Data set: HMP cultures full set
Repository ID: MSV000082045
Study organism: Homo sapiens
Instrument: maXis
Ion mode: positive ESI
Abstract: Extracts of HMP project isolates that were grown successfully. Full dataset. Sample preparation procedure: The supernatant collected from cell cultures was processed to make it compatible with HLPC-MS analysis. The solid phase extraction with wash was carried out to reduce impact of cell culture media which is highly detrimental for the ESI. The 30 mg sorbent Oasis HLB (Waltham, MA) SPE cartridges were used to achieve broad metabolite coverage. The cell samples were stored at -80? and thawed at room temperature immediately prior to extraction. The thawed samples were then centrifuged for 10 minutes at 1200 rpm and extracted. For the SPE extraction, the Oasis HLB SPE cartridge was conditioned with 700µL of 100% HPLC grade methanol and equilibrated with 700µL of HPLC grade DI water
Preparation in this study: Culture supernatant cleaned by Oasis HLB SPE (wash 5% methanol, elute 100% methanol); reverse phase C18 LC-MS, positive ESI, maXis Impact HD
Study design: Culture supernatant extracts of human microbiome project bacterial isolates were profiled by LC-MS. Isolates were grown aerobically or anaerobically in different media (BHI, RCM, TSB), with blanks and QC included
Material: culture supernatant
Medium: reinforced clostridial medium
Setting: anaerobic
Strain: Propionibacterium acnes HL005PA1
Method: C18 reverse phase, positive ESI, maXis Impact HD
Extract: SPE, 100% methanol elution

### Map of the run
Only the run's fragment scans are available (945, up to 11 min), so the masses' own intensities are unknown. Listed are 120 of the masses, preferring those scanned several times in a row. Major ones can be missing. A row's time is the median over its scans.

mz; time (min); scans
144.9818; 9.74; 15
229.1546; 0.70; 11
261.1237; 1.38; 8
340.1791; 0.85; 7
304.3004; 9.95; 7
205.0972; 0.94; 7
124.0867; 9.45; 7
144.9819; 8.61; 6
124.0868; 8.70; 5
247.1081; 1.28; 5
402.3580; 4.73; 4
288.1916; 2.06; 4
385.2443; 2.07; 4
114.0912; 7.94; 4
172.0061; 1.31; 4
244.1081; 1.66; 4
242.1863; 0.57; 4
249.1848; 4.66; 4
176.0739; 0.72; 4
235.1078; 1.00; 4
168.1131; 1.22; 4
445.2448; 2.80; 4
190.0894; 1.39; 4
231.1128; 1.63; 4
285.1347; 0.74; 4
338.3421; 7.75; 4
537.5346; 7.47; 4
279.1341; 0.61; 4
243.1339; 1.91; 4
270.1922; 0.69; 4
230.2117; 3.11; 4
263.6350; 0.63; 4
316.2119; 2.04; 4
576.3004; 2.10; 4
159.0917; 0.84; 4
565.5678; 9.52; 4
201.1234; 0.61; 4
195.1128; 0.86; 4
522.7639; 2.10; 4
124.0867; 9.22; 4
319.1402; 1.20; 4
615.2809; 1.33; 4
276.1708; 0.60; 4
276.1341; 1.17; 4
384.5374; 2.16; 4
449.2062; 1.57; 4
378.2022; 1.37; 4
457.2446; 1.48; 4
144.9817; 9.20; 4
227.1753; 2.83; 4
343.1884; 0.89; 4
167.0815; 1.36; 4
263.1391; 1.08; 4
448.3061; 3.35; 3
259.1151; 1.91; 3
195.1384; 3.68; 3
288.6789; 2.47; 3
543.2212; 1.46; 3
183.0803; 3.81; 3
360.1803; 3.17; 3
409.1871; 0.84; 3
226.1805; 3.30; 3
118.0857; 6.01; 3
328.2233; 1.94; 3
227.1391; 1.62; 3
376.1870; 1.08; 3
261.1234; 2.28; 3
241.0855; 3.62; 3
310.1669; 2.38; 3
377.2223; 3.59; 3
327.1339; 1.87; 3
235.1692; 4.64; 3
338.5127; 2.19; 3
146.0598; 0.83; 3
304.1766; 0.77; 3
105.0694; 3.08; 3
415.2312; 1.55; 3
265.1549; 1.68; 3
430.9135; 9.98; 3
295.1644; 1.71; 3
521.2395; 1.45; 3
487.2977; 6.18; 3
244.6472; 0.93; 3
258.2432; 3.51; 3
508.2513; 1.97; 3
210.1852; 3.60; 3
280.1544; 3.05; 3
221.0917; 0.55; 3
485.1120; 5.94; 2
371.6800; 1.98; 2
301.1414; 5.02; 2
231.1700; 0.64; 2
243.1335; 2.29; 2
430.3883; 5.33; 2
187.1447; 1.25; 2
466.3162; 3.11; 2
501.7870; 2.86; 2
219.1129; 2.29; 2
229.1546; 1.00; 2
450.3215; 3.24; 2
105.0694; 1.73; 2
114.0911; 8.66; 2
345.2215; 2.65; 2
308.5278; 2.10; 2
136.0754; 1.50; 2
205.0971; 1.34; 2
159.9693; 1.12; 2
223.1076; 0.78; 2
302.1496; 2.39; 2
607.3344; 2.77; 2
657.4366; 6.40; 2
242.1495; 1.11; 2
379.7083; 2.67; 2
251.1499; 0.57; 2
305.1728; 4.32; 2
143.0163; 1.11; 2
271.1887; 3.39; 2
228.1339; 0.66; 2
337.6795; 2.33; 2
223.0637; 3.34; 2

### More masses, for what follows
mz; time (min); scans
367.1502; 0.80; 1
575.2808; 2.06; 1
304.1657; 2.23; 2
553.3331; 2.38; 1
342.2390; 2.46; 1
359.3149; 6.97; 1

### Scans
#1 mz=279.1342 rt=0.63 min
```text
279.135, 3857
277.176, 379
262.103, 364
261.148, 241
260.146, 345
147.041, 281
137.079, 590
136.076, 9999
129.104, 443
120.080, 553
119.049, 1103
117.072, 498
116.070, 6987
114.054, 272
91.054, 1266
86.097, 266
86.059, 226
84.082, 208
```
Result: Neutral formula C14H18N2O4 ([M+H]+); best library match tyrosyl-proline, SMILES NC(Cc1ccc(O)cc1)C(=O)N1CCCC1C(=O)O.
Fragment ions: m/z 86.097 C5H12N+ loss of C9H7NO4; m/z 91.054 C7H7+ benzyl/tropylium; m/z 114.054 C5H8NO2+ from *N1CCCC1C(=O)O; m/z 116.070 C5H10NO2+ from *N1CCCC1C(=O)O; m/z 119.049 C8H7O+ loss of C6H12N2O3; m/z 120.080 C8H10N+ phenylalanine immonium; m/z 136.076 C8H10NO+ tyrosine immonium; m/z 147.041 C4H7N2O4+ loss of C10H12; m/z 279.135 C14H19N2O4+ (precursor)

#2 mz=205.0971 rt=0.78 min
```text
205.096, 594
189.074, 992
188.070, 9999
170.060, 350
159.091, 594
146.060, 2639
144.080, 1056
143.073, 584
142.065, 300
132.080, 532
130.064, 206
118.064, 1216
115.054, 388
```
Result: C11H12N2O2, seen as [M+H]+. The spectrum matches Tryptophan, NC(Cc1c[nH]c2ccccc12)C(=O)O (MSI level 2). The isomer O=C(O)CNCc1c[nH]c2ccccc12 fits about as well.
Fragment ions: m/z 115.054 C9H7+ loss of C2H6N2O2; m/z 118.064 C8H8N+ loss of C3H5NO2; m/z 130.064 C9H8N+ loss of C2H5NO2; m/z 132.080 C9H10N+ loss of C2H3NO2; m/z 142.065 C10H8N+ loss of CH5NO2; m/z 144.080 C10H10N+ loss of CH3NO2; m/z 146.060 C9H8NO+ loss of C2H5NO; m/z 159.091 C10H11N2+ loss of CH2O2; m/z 170.060 C11H8NO+ loss of H2O + NH3; m/z 188.070 C11H10NO2+ loss of NH3; m/z 205.096 C11H13N2O2+ (precursor)

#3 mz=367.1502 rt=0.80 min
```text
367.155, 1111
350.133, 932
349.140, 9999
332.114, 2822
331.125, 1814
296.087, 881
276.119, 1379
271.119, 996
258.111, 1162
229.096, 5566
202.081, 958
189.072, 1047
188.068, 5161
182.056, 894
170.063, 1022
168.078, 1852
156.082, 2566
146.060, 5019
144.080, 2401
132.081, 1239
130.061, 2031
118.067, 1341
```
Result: Likely 1-beta-D-Glucopyranosyl-L-tryptophan, NC(Cc1cn(C2OC(CO)C(O)C(O)C2O)c2ccccc12)C(=O)O or a close isomer (C17H22N2O7, [M+H]+).
Fragment ions: m/z 132.081 C9H10N+; m/z 144.080 C10H10N+; m/z 146.060 C9H8NO+; m/z 168.078 C9H12O3+•; m/z 229.096 C13H13N2O2+ loss of C4H10O5; m/z 258.111 C15H16NO3+ loss of C2H7NO4; m/z 271.119 C13H19O6+ loss of C4H4N2O; m/z 332.114 C17H18NO6+ loss of H2O + NH3; m/z 349.140 C17H21N2O6+ loss of H2O

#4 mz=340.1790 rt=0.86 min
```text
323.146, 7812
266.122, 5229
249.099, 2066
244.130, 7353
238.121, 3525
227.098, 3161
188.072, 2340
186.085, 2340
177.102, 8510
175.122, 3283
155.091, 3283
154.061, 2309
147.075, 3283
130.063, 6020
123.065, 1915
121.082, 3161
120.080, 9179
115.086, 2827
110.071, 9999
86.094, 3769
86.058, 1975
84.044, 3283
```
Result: Likely Alogliptin, Cn1c(=O)cc(N2CCCC(N)C2)n(Cc2ccccc2C#N)c1=O or a close isomer (C18H21N5O2, [M+H]+). This scan alone may not settle the call.
Chance of each structure for C18H21N5O2 [M+H]+: 38% Alogliptin, Cn1c(=O)cc(N2CCCC(N)C2)n(Cc2ccccc2C#N)c1=O; 62% other
Fragment ions: m/z 84.044 C4H6NO+; m/z 110.071 C5H8N3+; m/z 115.086 C5H11N2O+; m/z 120.080 C8H10N+; m/z 123.065 C5H7N4+; m/z 154.061 C6H8N3O2+ loss of C12H14N2; m/z 155.091 C6H11N4O+ loss of C12H11NO; m/z 175.122 C11H15N2+ loss of C7H7N3O2; m/z 177.102 C10H13N2O+ loss of C8H9N3O; m/z 238.121 C16H16NO+ loss of C2H6N4O; m/z 244.130 C13H16N4O+•; m/z 249.099 C14H11N5+•

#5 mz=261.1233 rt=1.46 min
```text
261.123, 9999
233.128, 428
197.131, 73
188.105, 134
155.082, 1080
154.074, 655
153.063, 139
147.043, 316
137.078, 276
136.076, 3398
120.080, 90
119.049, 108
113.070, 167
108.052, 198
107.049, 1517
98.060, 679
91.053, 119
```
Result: [M+H]+ of C14H16N2O3. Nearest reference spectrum cyclo(tyrosyl-prolyl), C(c1ccc(O)cc1)C1N=C(O)C2CCCN2C1=O; the fit is partial, so an isomer is as likely.
Fragment ions: m/z 91.053 C7H7+ loss of C7H10N2O3; m/z 98.060 C5H8NO+ loss of C9H9NO2; m/z 107.049 C7H7O+ loss of C7H10N2O2; m/z 113.070 C5H9N2O+ loss of C9H8O2; m/z 119.049 C8H7O+ loss of C6H10N2O2; m/z 136.076 C8H10NO+ loss of C6H7NO2; m/z 147.043 C9H7O2+ loss of C5H10N2O; m/z 154.074 C7H10N2O2+•; m/z 155.082 C7H11N2O2+ loss of C7H6O; m/z 188.105 C12H14NO+ loss of C2H3NO2; m/z 233.128 C13H17N2O2+ loss of CO; m/z 261.123 C14H17N2O3+ (precursor)

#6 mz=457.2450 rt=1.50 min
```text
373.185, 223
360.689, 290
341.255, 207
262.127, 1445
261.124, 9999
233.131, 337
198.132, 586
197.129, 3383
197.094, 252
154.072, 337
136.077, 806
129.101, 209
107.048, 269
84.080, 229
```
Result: [M+H]+ of C24H32N4O5; a weak lead is Mabetailiamide, CC(C)C1NC(=O)C2CCCN2C(=O)C(Cc2ccc(O)cc2)NC(=O)C2CCCN2C1=O or something close to it.
Fragment ions: m/z 197.129 C10H17N2O2+; m/z 261.124 C14H17N2O3+ loss of C10H16N2O2

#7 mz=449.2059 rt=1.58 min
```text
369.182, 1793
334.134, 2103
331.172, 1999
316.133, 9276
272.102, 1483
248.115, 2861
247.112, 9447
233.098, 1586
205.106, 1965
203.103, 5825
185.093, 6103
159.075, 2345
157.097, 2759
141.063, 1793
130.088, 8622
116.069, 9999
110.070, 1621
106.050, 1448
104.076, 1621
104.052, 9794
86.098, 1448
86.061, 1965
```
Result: Likely CSCCC(NC(=O)C(NC(=O)C(N)C(C)O)C(C)O)C(=O)N1CCCC1C(=O)O or a close isomer (C18H32N4O7S, [M+H]+). Class: Carboxylic acids and derivatives.
Fragment ions: m/z 104.052 C4H10NS+; m/z 106.050 C3H8NO3+; m/z 110.070 C5H8N3+; m/z 157.097 C7H13N2O2+; m/z 159.075 C6H11N2O3+; m/z 185.093 C8H13N2O3+; m/z 203.103 C8H15N2O4+; m/z 205.106 C9H17O5+; m/z 334.134 C17H22N2O3S+•

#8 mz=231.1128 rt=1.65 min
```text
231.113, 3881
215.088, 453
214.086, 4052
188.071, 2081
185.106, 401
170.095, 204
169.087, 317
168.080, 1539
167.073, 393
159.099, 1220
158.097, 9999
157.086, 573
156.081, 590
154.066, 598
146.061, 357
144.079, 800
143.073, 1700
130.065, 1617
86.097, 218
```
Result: Level 2: Tetrahydroharman-3-carboxylic acid | C13H14N2O2 | [M+H]+ | c12[nH]c3ccccc3c1CC(C(=O)O)NC2C Stereochemistry is not determined.
Fragment ions: m/z 130.065 C9H8N+ indolylmethyl (quinolinium); m/z 143.073 C10H9N+•; m/z 144.079 C10H10N+ loss of C3H5NO2; m/z 154.066 C11H8N+ loss of C2H7NO2; m/z 158.097 C11H12N+ loss of C2H3NO2; m/z 168.080 C12H10N+ loss of CH5NO2; m/z 170.095 C12H12N+ loss of CH3NO2; m/z 188.071 C11H10NO2+ loss of C2H5N; m/z 214.086 C13H12NO2+ loss of NH3; m/z 231.113 C13H15N2O2+ (precursor)

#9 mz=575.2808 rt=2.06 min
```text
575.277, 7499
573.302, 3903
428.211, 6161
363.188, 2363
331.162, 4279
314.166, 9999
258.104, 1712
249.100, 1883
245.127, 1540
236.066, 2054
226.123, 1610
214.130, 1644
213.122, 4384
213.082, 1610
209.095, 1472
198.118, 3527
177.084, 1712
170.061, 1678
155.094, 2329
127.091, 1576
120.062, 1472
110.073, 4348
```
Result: [M+H]+ of C27H38N6O8; a weak lead is NC(=O)CCC(NC(=O)C1CCCN1C(=O)C1CCCN1C(=O)C(N)Cc1ccccc1)C(=O)NC(CO)C(=O)O or something close to it. This scan alone may not settle the call.
Fragment ions: m/z 209.095 C15H13O+; m/z 213.082 C4H13N4O6+; m/z 213.122 C10H17N2O3+; m/z 214.130 C8H16N5O2+; m/z 226.123 C15H16NO+; m/z 236.066 C10H10N3O4+; m/z 245.127 C14H17N2O2+; m/z 258.104 C5H16N5O7+; m/z 428.211 C18H30N5O7+ loss of C9H9NO; m/z 575.277 C27H39N6O8+ (precursor)

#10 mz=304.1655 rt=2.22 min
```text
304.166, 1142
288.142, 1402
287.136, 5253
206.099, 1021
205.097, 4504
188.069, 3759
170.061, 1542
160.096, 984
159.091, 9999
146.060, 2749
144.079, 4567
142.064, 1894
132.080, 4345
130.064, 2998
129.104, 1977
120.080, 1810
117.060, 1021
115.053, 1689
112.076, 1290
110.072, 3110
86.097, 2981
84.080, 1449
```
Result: [M+H]+ of C16H21N3O3; a weak lead is tryptophylvaline, CC(C)C(NC(=O)C(N)Cc1c[nH]c2ccccc12)C(=O)O or something close to it.
Fragment ions: m/z 84.080 C5H10N+; m/z 86.097 C5H12N+; m/z 110.072 C5H8N3+ loss of C11H14O3; m/z 112.076 C6H10NO+ loss of C10H12N2O2; m/z 120.080 C8H10N+ loss of C8H12N2O3; m/z 130.064 C9H8N+ loss of C7H14N2O3; m/z 132.080 C9H10N+ loss of C7H12N2O3; m/z 142.064 C10H8N+ loss of C6H14N2O3; m/z 144.079 C10H10N+ loss of C6H12N2O3; m/z 146.060 C9H8NO+ loss of C7H14N2O2; m/z 159.091 C10H11N2+ loss of C6H11NO3; m/z 188.069 C11H10NO2+ loss of C5H12N2O; m/z 205.097 C11H13N2O2+ loss of C5H9NO; m/z 287.136 C16H19N2O3+ loss of NH3; m/z 304.166 C16H22N3O3+ (precursor)

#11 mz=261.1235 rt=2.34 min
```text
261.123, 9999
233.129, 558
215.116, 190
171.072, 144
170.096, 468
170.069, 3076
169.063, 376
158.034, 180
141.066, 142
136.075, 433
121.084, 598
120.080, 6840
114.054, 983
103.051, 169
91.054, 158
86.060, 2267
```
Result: Formula C14H16N2O3, ion [M+H]+. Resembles cyclo(Phe-4-Hyp) (O=C1NC(Cc2ccccc2)C(=O)N2CC(O)CC12) but not peak for peak; possibly an isomer.
Fragment ions: m/z 114.054 C5H8NO2+ loss of C9H9NO; m/z 120.080 C8H10N+ loss of C6H7NO3; m/z 170.069 C7H10N2O3+•; m/z 215.116 C13H15N2O+ loss of CH2O2; m/z 233.129 C13H17N2O2+ loss of CO; m/z 261.123 C14H17N2O3+ (precursor)

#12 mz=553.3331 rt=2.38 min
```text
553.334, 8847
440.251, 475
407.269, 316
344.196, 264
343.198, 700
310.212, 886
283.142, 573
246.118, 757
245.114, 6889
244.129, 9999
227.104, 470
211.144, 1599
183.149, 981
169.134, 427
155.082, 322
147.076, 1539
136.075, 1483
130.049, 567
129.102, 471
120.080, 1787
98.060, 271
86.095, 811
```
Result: [M+H]+ of C26H44N6O7; a weak lead is CC(C)CC(N)C(=O)N1CCCC1C(=O)NC(C(=O)N1CCCC1C(=O)NC(CCC(N)=O)C(=O)O)C(C)C or something close to it.
Fragment ions: m/z 86.095 C5H12N+; m/z 120.080 C8H10N+; m/z 129.102 C6H13N2O+; m/z 130.049 C5H8NO3+; m/z 136.075 C8H10NO+; m/z 147.076 C5H11N2O3+; m/z 169.134 C9H17N2O+; m/z 183.149 C10H19N2O+; m/z 211.144 C11H19N2O2+; m/z 244.129 C10H18N3O4+; m/z 283.142 C17H19N2O2+; m/z 310.212 C16H28N3O3+; m/z 553.334 C26H45N6O7+ (precursor)

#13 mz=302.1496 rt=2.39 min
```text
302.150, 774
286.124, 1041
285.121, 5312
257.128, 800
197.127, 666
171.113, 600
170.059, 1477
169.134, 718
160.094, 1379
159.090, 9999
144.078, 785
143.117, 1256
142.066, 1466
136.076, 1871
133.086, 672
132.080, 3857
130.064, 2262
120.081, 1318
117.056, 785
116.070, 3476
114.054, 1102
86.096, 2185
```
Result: Likely trp-pro, NC(Cc1c[nH]c2ccccc12)C(=O)N1CCCC1C(=O)O or a close isomer (C16H19N3O3, [M+H]+). Class: Carboxylic acids and derivatives.
Fragment ions: m/z 86.096 C5H12N+; m/z 114.054 C5H8NO2+ loss of C11H12N2O; m/z 116.070 C5H10NO2+ loss of C11H10N2O; m/z 120.081 C8H10N+ loss of C8H10N2O3; m/z 130.064 C9H8N+ loss of C7H12N2O3; m/z 132.080 C9H10N+ loss of C7H10N2O3; m/z 136.076 C8H10NO+ loss of C8H10N2O2; m/z 142.066 C10H8N+ loss of C6H12N2O3; m/z 143.117 C7H15N2O+ loss of C9H5NO2; m/z 159.090 C10H11N2+ loss of C6H9NO3; m/z 170.059 C11H8NO+ loss of C5H12N2O2; m/z 171.113 C8H15N2O2+ loss of C8H5NO; m/z 197.127 C10H17N2O2+ loss of C6H3NO; m/z 257.128 C15H17N2O2+ loss of CH3NO; m/z 285.121 C16H17N2O3+ loss of NH3; m/z 302.150 C16H20N3O3+ (precursor)

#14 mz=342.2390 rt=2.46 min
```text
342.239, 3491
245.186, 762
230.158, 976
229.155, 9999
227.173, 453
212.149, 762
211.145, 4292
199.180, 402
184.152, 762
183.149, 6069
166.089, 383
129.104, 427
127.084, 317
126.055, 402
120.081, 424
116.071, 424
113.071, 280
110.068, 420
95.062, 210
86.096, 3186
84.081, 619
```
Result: [M+H]+ of C17H31N3O4: diprotin A, CCC(C)C(N)C(=O)N1CCCC1C(=O)NC(C(=O)O)C(C)CC, or an isomer much like it.
Chance of each structure for C17H31N3O4 [M+H]+: 19% diprotin A, CCC(C)C(N)C(=O)N1CCCC1C(=O)NC(C(=O)O)C(C)CC; 7% Leu-Pro-Ile, CCC(C)C(NC(=O)C1CCCN1C(=O)C(N)CC(C)C)C(=O)O; 6% Ile-Pro-Leu, CCC(C)C(N)C(=O)N1CCCC1C(=O)NC(CC(C)C)C(=O)O; 5% Leu-Pro-Leu, CC(C)CC(N)C(=O)N1CCCC1C(=O)NC(CC(C)C)C(=O)O; 63% other
Fragment ions: m/z 84.081 C5H10N+; m/z 86.096 C5H12N+; m/z 116.071 C5H10NO2+; m/z 120.081 C8H10N+; m/z 126.055 C6H8NO2+; m/z 183.149 C10H19N2O+ loss of C7H13NO3; m/z 199.180 C11H23N2O+ loss of C6H9NO3; m/z 211.145 C11H19N2O2+ loss of C6H13NO2; m/z 227.173 C12H23N2O2+ loss of C5H9NO2; m/z 229.155 C11H21N2O3+ loss of C6H11NO; m/z 245.186 C12H25N2O3+ loss of C5H7NO; m/z 342.239 C17H32N3O4+ (precursor)

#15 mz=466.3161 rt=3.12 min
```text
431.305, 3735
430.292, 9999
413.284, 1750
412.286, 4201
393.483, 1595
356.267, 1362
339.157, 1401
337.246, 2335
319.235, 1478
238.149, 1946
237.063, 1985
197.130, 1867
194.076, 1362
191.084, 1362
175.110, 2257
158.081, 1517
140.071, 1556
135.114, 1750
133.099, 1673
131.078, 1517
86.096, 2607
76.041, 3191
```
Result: Likely glycohyocholic acid, CC(CCC(=O)NCC(=O)O)C1CCC2C3C(O)C(O)C4CC(O)CCC4(C)C3CCC12C or a close isomer (C26H43NO6, [M+H]+).

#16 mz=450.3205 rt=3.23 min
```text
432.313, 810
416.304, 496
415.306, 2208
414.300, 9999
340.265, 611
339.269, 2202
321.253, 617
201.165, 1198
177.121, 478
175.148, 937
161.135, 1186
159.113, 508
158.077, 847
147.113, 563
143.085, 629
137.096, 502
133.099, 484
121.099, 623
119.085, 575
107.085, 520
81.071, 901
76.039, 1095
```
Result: C26H43NO5, [M+H]+: Glycoursodeoxycholic acid or an isomer (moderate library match). CC(CCC(=O)NCC(=O)O)C1CCC2C3C(O)CC4CC(O)CCC4(C)C3CCC12C The spectrum does not separate it from glycodeoxycholic acid (CC(CCC(=O)NCC(=O)O)C1CCC2C3CCC4CC(O)CCC4(C)C3CC(O)C12C).
Fragment ions: m/z 76.039 C2H6NO2+; m/z 81.071 C6H9+; m/z 107.085 C8H11+; m/z 119.085 C9H11+; m/z 175.148 C13H19+; m/z 201.165 C15H21+; m/z 339.269 C24H35O+; m/z 414.300 C26H40NO3+ loss of 2 H2O; m/z 432.313 C26H42NO4+ loss of H2O

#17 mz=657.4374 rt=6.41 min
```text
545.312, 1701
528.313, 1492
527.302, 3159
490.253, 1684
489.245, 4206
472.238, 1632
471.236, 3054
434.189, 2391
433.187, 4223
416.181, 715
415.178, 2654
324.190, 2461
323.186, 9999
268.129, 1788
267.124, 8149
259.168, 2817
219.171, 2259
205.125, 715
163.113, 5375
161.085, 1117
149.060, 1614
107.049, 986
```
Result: [M+H]+ of C39H60O8; best candidate, uncertain: CC(C)(C)c1cc(CCC(=O)OCC(CO)(CO)COC(=O)CCc2cc(C(C)(C)C)c(O)c(C(C)(C)C)c2)cc(C(C)(C)C)c1O.
Chance of each structure for C39H60O8 [M+H]+: 62% CC(C)(C)c1cc(CCC(=O)OCC(CO)(CO)COC(=O)CCc2cc(C(C)(C)C)c(O)c(C(C)(C)C)c2)cc(C(C)(C)C)c1O; 7% CC(C)(C)c1cc(CCC(=O)OCC(C)(COC(=O)CCc2cc(C(C)(C)C)c(O)c(C(C)(C)C)c2)C(O)O)cc(C(C)(C)C)c1O; 31% other
Fragment ions: m/z 107.049 C7H7O+; m/z 149.060 C9H9O2+; m/z 259.168 C17H23O2+; m/z 267.124 C14H19O5+; m/z 323.186 C18H27O5+; m/z 433.187 C23H29O8+; m/z 434.189 C23H30O8+•; m/z 471.236 C27H35O7+ loss of C12H26O; m/z 489.245 C27H37O8+ loss of C12H24; m/z 490.253 C27H38O8+•; m/z 527.302 C31H43O7+ loss of C8H18O; m/z 545.312 C31H45O8+ loss of C8H16

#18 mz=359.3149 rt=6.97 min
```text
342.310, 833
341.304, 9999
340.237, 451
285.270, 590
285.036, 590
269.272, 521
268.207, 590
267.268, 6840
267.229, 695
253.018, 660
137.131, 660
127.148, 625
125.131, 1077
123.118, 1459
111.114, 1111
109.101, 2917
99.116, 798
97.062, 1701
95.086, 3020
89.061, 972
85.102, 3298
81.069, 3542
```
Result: Probably MG 18:0, C21H42O4, as [M+H]+.
Fragment ions: m/z 81.069 C6H9+; m/z 85.102 C6H13+; m/z 95.086 C7H11+; m/z 99.116 C7H15+; m/z 109.101 C8H13+; m/z 123.118 C9H15+; m/z 125.131 C9H17+; m/z 127.148 C9H19+; m/z 267.268 C18H35O+ loss of C3H8O3; m/z 341.304 C21H41O3+ loss of H2O

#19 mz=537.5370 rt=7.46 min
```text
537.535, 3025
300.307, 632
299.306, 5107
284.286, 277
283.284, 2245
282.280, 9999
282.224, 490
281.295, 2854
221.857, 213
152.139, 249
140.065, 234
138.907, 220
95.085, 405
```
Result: [M+H]+ of C34H68N2O2; a weak lead is N-[2-(hexadecanoylamino)ethyl]hexadecanamide, CCCCCCCCCCCCCCCC(=O)NCCNC(=O)CCCCCCCCCCCCCCC or something close to it.
Fragment ions: m/z 95.085 C7H11+; m/z 281.295 C18H37N2+; m/z 282.280 C18H36NO+; m/z 299.306 C18H39N2O+; m/z 537.535 C34H69N2O2+ (precursor)

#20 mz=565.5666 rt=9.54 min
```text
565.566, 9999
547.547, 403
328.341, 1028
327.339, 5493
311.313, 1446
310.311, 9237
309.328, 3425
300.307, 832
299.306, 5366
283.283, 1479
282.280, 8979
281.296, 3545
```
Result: Likely N-[2-(hexadecanoylamino)ethyl]octadecanamide, CCCCCCCCCCCCCCCCCC(=O)NCCNC(=O)CCCCCCCCCCCCCCC or a close isomer (C36H72N2O2, [M+H]+).
Fragment ions: m/z 281.296 C18H37N2+; m/z 282.280 C18H36NO+; m/z 299.306 C18H39N2O+; m/z 309.328 C20H41N2+; m/z 310.311 C20H40NO+; m/z 565.566 C36H73N2O2+ (precursor)

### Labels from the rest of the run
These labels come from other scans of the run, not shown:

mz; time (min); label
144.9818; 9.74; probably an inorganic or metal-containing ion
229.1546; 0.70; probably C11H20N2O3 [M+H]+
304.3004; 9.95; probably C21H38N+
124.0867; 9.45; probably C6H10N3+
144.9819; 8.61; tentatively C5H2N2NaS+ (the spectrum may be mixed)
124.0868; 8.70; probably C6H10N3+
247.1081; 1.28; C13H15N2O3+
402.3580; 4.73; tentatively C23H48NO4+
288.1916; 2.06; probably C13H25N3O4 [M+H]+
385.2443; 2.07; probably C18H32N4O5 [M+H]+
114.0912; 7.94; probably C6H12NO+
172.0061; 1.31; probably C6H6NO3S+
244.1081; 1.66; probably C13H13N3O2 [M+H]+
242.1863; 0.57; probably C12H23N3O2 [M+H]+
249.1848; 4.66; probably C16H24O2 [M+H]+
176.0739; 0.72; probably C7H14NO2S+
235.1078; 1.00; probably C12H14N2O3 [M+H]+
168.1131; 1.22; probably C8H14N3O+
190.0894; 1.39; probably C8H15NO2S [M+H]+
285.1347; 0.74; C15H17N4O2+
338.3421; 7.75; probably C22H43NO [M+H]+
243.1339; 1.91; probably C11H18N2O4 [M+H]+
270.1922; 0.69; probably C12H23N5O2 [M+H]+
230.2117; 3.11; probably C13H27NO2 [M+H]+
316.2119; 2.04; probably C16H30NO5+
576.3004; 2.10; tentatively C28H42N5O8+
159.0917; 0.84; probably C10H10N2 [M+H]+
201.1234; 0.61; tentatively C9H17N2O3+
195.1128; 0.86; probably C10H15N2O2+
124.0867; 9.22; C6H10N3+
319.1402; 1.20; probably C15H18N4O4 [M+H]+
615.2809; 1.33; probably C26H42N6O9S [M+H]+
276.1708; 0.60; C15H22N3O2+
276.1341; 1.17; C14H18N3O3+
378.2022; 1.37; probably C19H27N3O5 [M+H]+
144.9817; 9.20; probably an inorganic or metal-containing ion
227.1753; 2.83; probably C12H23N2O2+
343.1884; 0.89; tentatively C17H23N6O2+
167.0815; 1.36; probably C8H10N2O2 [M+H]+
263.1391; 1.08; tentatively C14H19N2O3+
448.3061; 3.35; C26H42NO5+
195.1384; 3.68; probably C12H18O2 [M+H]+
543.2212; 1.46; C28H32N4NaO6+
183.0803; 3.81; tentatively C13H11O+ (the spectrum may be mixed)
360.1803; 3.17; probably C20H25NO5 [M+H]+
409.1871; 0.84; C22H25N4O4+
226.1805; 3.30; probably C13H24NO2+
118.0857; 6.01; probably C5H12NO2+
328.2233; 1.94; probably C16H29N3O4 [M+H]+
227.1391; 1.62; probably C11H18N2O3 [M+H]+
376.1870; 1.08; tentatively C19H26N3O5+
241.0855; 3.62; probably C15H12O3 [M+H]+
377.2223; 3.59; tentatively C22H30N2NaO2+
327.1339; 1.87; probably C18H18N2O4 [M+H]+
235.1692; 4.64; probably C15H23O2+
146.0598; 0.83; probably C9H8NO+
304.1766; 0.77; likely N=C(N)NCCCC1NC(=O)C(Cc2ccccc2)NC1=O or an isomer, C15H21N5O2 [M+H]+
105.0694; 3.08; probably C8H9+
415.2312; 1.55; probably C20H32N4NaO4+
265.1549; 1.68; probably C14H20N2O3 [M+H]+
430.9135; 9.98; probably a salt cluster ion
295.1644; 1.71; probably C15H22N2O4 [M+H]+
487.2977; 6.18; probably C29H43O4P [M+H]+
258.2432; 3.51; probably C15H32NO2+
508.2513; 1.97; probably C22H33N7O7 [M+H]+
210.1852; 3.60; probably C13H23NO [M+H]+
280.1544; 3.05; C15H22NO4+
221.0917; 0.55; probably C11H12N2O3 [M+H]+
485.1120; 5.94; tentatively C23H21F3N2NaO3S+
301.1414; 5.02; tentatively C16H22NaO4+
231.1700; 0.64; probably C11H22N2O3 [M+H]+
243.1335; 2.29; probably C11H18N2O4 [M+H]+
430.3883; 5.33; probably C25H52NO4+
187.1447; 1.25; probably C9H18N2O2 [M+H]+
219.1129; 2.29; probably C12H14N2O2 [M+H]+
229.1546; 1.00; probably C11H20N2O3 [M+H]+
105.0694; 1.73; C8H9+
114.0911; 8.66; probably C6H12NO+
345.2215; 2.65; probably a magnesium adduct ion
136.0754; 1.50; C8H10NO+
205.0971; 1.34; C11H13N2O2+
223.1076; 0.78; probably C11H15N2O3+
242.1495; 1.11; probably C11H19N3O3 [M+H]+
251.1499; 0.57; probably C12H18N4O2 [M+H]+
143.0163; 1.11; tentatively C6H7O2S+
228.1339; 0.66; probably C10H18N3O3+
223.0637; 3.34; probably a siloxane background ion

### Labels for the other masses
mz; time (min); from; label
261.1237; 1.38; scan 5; tentatively cyclo(tyrosyl-prolyl) or an isomer, C14H16N2O3 [M+H]+
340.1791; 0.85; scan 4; likely Alogliptin or an isomer, C18H21N5O2 [M+H]+
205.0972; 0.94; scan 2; putatively Tryptophan or an isomer, C11H12N2O2 [M+H]+
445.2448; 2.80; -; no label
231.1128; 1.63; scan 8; putatively Tetrahydroharman-3-carboxylic acid, C13H14N2O2 [M+H]+
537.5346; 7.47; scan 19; tentatively N-[2-(hexadecanoylamino)ethyl]hexadecanamide or an isomer, C34H68N2O2 [M+H]+, usually a lab contaminant
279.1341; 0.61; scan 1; putatively tyrosyl-proline, C14H18N2O4 [M+H]+
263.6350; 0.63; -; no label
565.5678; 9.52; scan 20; likely N-[2-(hexadecanoylamino)ethyl]octadecanamide or an isomer, C36H72N2O2 [M+H]+, usually a lab contaminant
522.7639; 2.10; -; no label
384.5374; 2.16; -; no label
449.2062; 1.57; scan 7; likely CSCCC(NC(=O)C(NC(=O)C(N)C(C)O)C(C)O)C(=O)N1CCCC1C(=O)O or an isomer, C18H32N4O7S [M+H]+
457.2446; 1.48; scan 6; tentatively Mabetailiamide or an isomer, C24H32N4O5 [M+H]+
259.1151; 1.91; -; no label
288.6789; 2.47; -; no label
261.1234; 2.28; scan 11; tentatively cyclo(Phe-4-Hyp) or an isomer, C14H16N2O3 [M+H]+
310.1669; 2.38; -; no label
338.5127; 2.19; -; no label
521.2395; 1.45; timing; probably [2M+H]+ of the molecule that gives 261.1237 (tentatively cyclo(tyrosyl-prolyl) or an isomer)
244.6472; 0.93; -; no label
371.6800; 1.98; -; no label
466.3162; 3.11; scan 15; likely glycohyocholic acid or an isomer, C26H43NO6 [M+H]+
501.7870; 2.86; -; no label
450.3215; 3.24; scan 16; tentatively Glycoursodeoxycholic acid or an isomer, C26H43NO5 [M+H]+
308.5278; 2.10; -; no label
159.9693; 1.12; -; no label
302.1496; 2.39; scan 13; likely trp-pro or an isomer, C16H19N3O3 [M+H]+
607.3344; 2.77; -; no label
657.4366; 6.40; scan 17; tentatively CC(C)(C)c1cc(CCC(=O)OCC(CO)(CO)COC(=O)CCc2cc(C(C)(C)C)c(O)c(C(C)(C)C)c2)cc(C(C)(C)C)c1O, C39H60O8 [M+H]+, usually a lab contaminant
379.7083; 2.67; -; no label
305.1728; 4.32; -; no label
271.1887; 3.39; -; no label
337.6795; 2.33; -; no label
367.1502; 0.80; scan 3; likely 1-beta-D-Glucopyranosyl-L-tryptophan or an isomer, C17H22N2O7 [M+H]+
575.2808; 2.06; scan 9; tentatively NC(=O)CCC(NC(=O)C1CCCN1C(=O)C1CCCN1C(=O)C(N)Cc1ccccc1)C(=O)NC(CO)C(=O)O or an isomer, C27H38N6O8 [M+H]+
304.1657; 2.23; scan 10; tentatively tryptophylvaline or an isomer, C16H21N3O3 [M+H]+
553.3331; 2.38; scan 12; tentatively CC(C)CC(N)C(=O)N1CCCC1C(=O)NC(C(=O)N1CCCC1C(=O)NC(CCC(N)=O)C(=O)O)C(C)C or an isomer, C26H44N6O7 [M+H]+
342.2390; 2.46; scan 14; diprotin A or an isomer, C17H31N3O4 [M+H]+
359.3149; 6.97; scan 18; likely MG 18:0, C21H42O4 [M+H]+

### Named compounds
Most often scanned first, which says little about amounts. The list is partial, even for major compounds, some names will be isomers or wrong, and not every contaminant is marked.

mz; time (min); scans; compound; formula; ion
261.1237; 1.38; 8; tentatively cyclo(tyrosyl-prolyl) or an isomer; C14H16N2O3; [M+H]+
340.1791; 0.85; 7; likely Alogliptin or an isomer; C18H21N5O2; [M+H]+
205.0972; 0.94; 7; putatively Tryptophan or an isomer; C11H12N2O2; [M+H]+
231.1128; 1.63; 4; putatively Tetrahydroharman-3-carboxylic acid; C13H14N2O2; [M+H]+
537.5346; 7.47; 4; tentatively N-[2-(hexadecanoylamino)ethyl]hexadecanamide or an isomer, usually a lab contaminant; C34H68N2O2; [M+H]+
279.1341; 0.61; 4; putatively tyrosyl-proline; C14H18N2O4; [M+H]+
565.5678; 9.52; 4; likely N-[2-(hexadecanoylamino)ethyl]octadecanamide or an isomer, usually a lab contaminant; C36H72N2O2; [M+H]+
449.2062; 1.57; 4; likely CSCCC(NC(=O)C(NC(=O)C(N)C(C)O)C(C)O)C(=O)N1CCCC1C(=O)O or an isomer; C18H32N4O7S; [M+H]+
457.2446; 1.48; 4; tentatively Mabetailiamide or an isomer; C24H32N4O5; [M+H]+
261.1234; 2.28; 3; tentatively cyclo(Phe-4-Hyp) or an isomer; C14H16N2O3; [M+H]+
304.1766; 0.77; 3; likely N=C(N)NCCCC1NC(=O)C(Cc2ccccc2)NC1=O or an isomer; C15H21N5O2; [M+H]+
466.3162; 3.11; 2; likely glycohyocholic acid or an isomer; C26H43NO6; [M+H]+
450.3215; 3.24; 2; tentatively Glycoursodeoxycholic acid or an isomer; C26H43NO5; [M+H]+
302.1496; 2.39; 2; likely trp-pro or an isomer; C16H19N3O3; [M+H]+
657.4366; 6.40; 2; tentatively CC(C)(C)c1cc(CCC(=O)OCC(CO)(CO)COC(=O)CCc2cc(C(C)(C)C)c(O)c(C(C)(C)C)c2)cc(C(C)(C)C)c1O, usually a lab contaminant; C39H60O8; [M+H]+
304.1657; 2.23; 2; tentatively tryptophylvaline or an isomer; C16H21N3O3; [M+H]+
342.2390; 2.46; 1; diprotin A or an isomer; C17H31N3O4; [M+H]+
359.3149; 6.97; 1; likely MG 18:0; C21H42O4; [M+H]+
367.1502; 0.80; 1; likely 1-beta-D-Glucopyranosyl-L-tryptophan or an isomer; C17H22N2O7; [M+H]+
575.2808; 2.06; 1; tentatively NC(=O)CCC(NC(=O)C1CCCN1C(=O)C1CCCN1C(=O)C(N)Cc1ccccc1)C(=O)NC(CO)C(=O)O or an isomer; C27H38N6O8; [M+H]+
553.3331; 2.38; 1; tentatively CC(C)CC(N)C(=O)N1CCCC1C(=O)NC(C(=O)N1CCCC1C(=O)NC(CCC(N)=O)C(=O)O)C(C)C or an isomer; C26H44N6O7; [M+H]+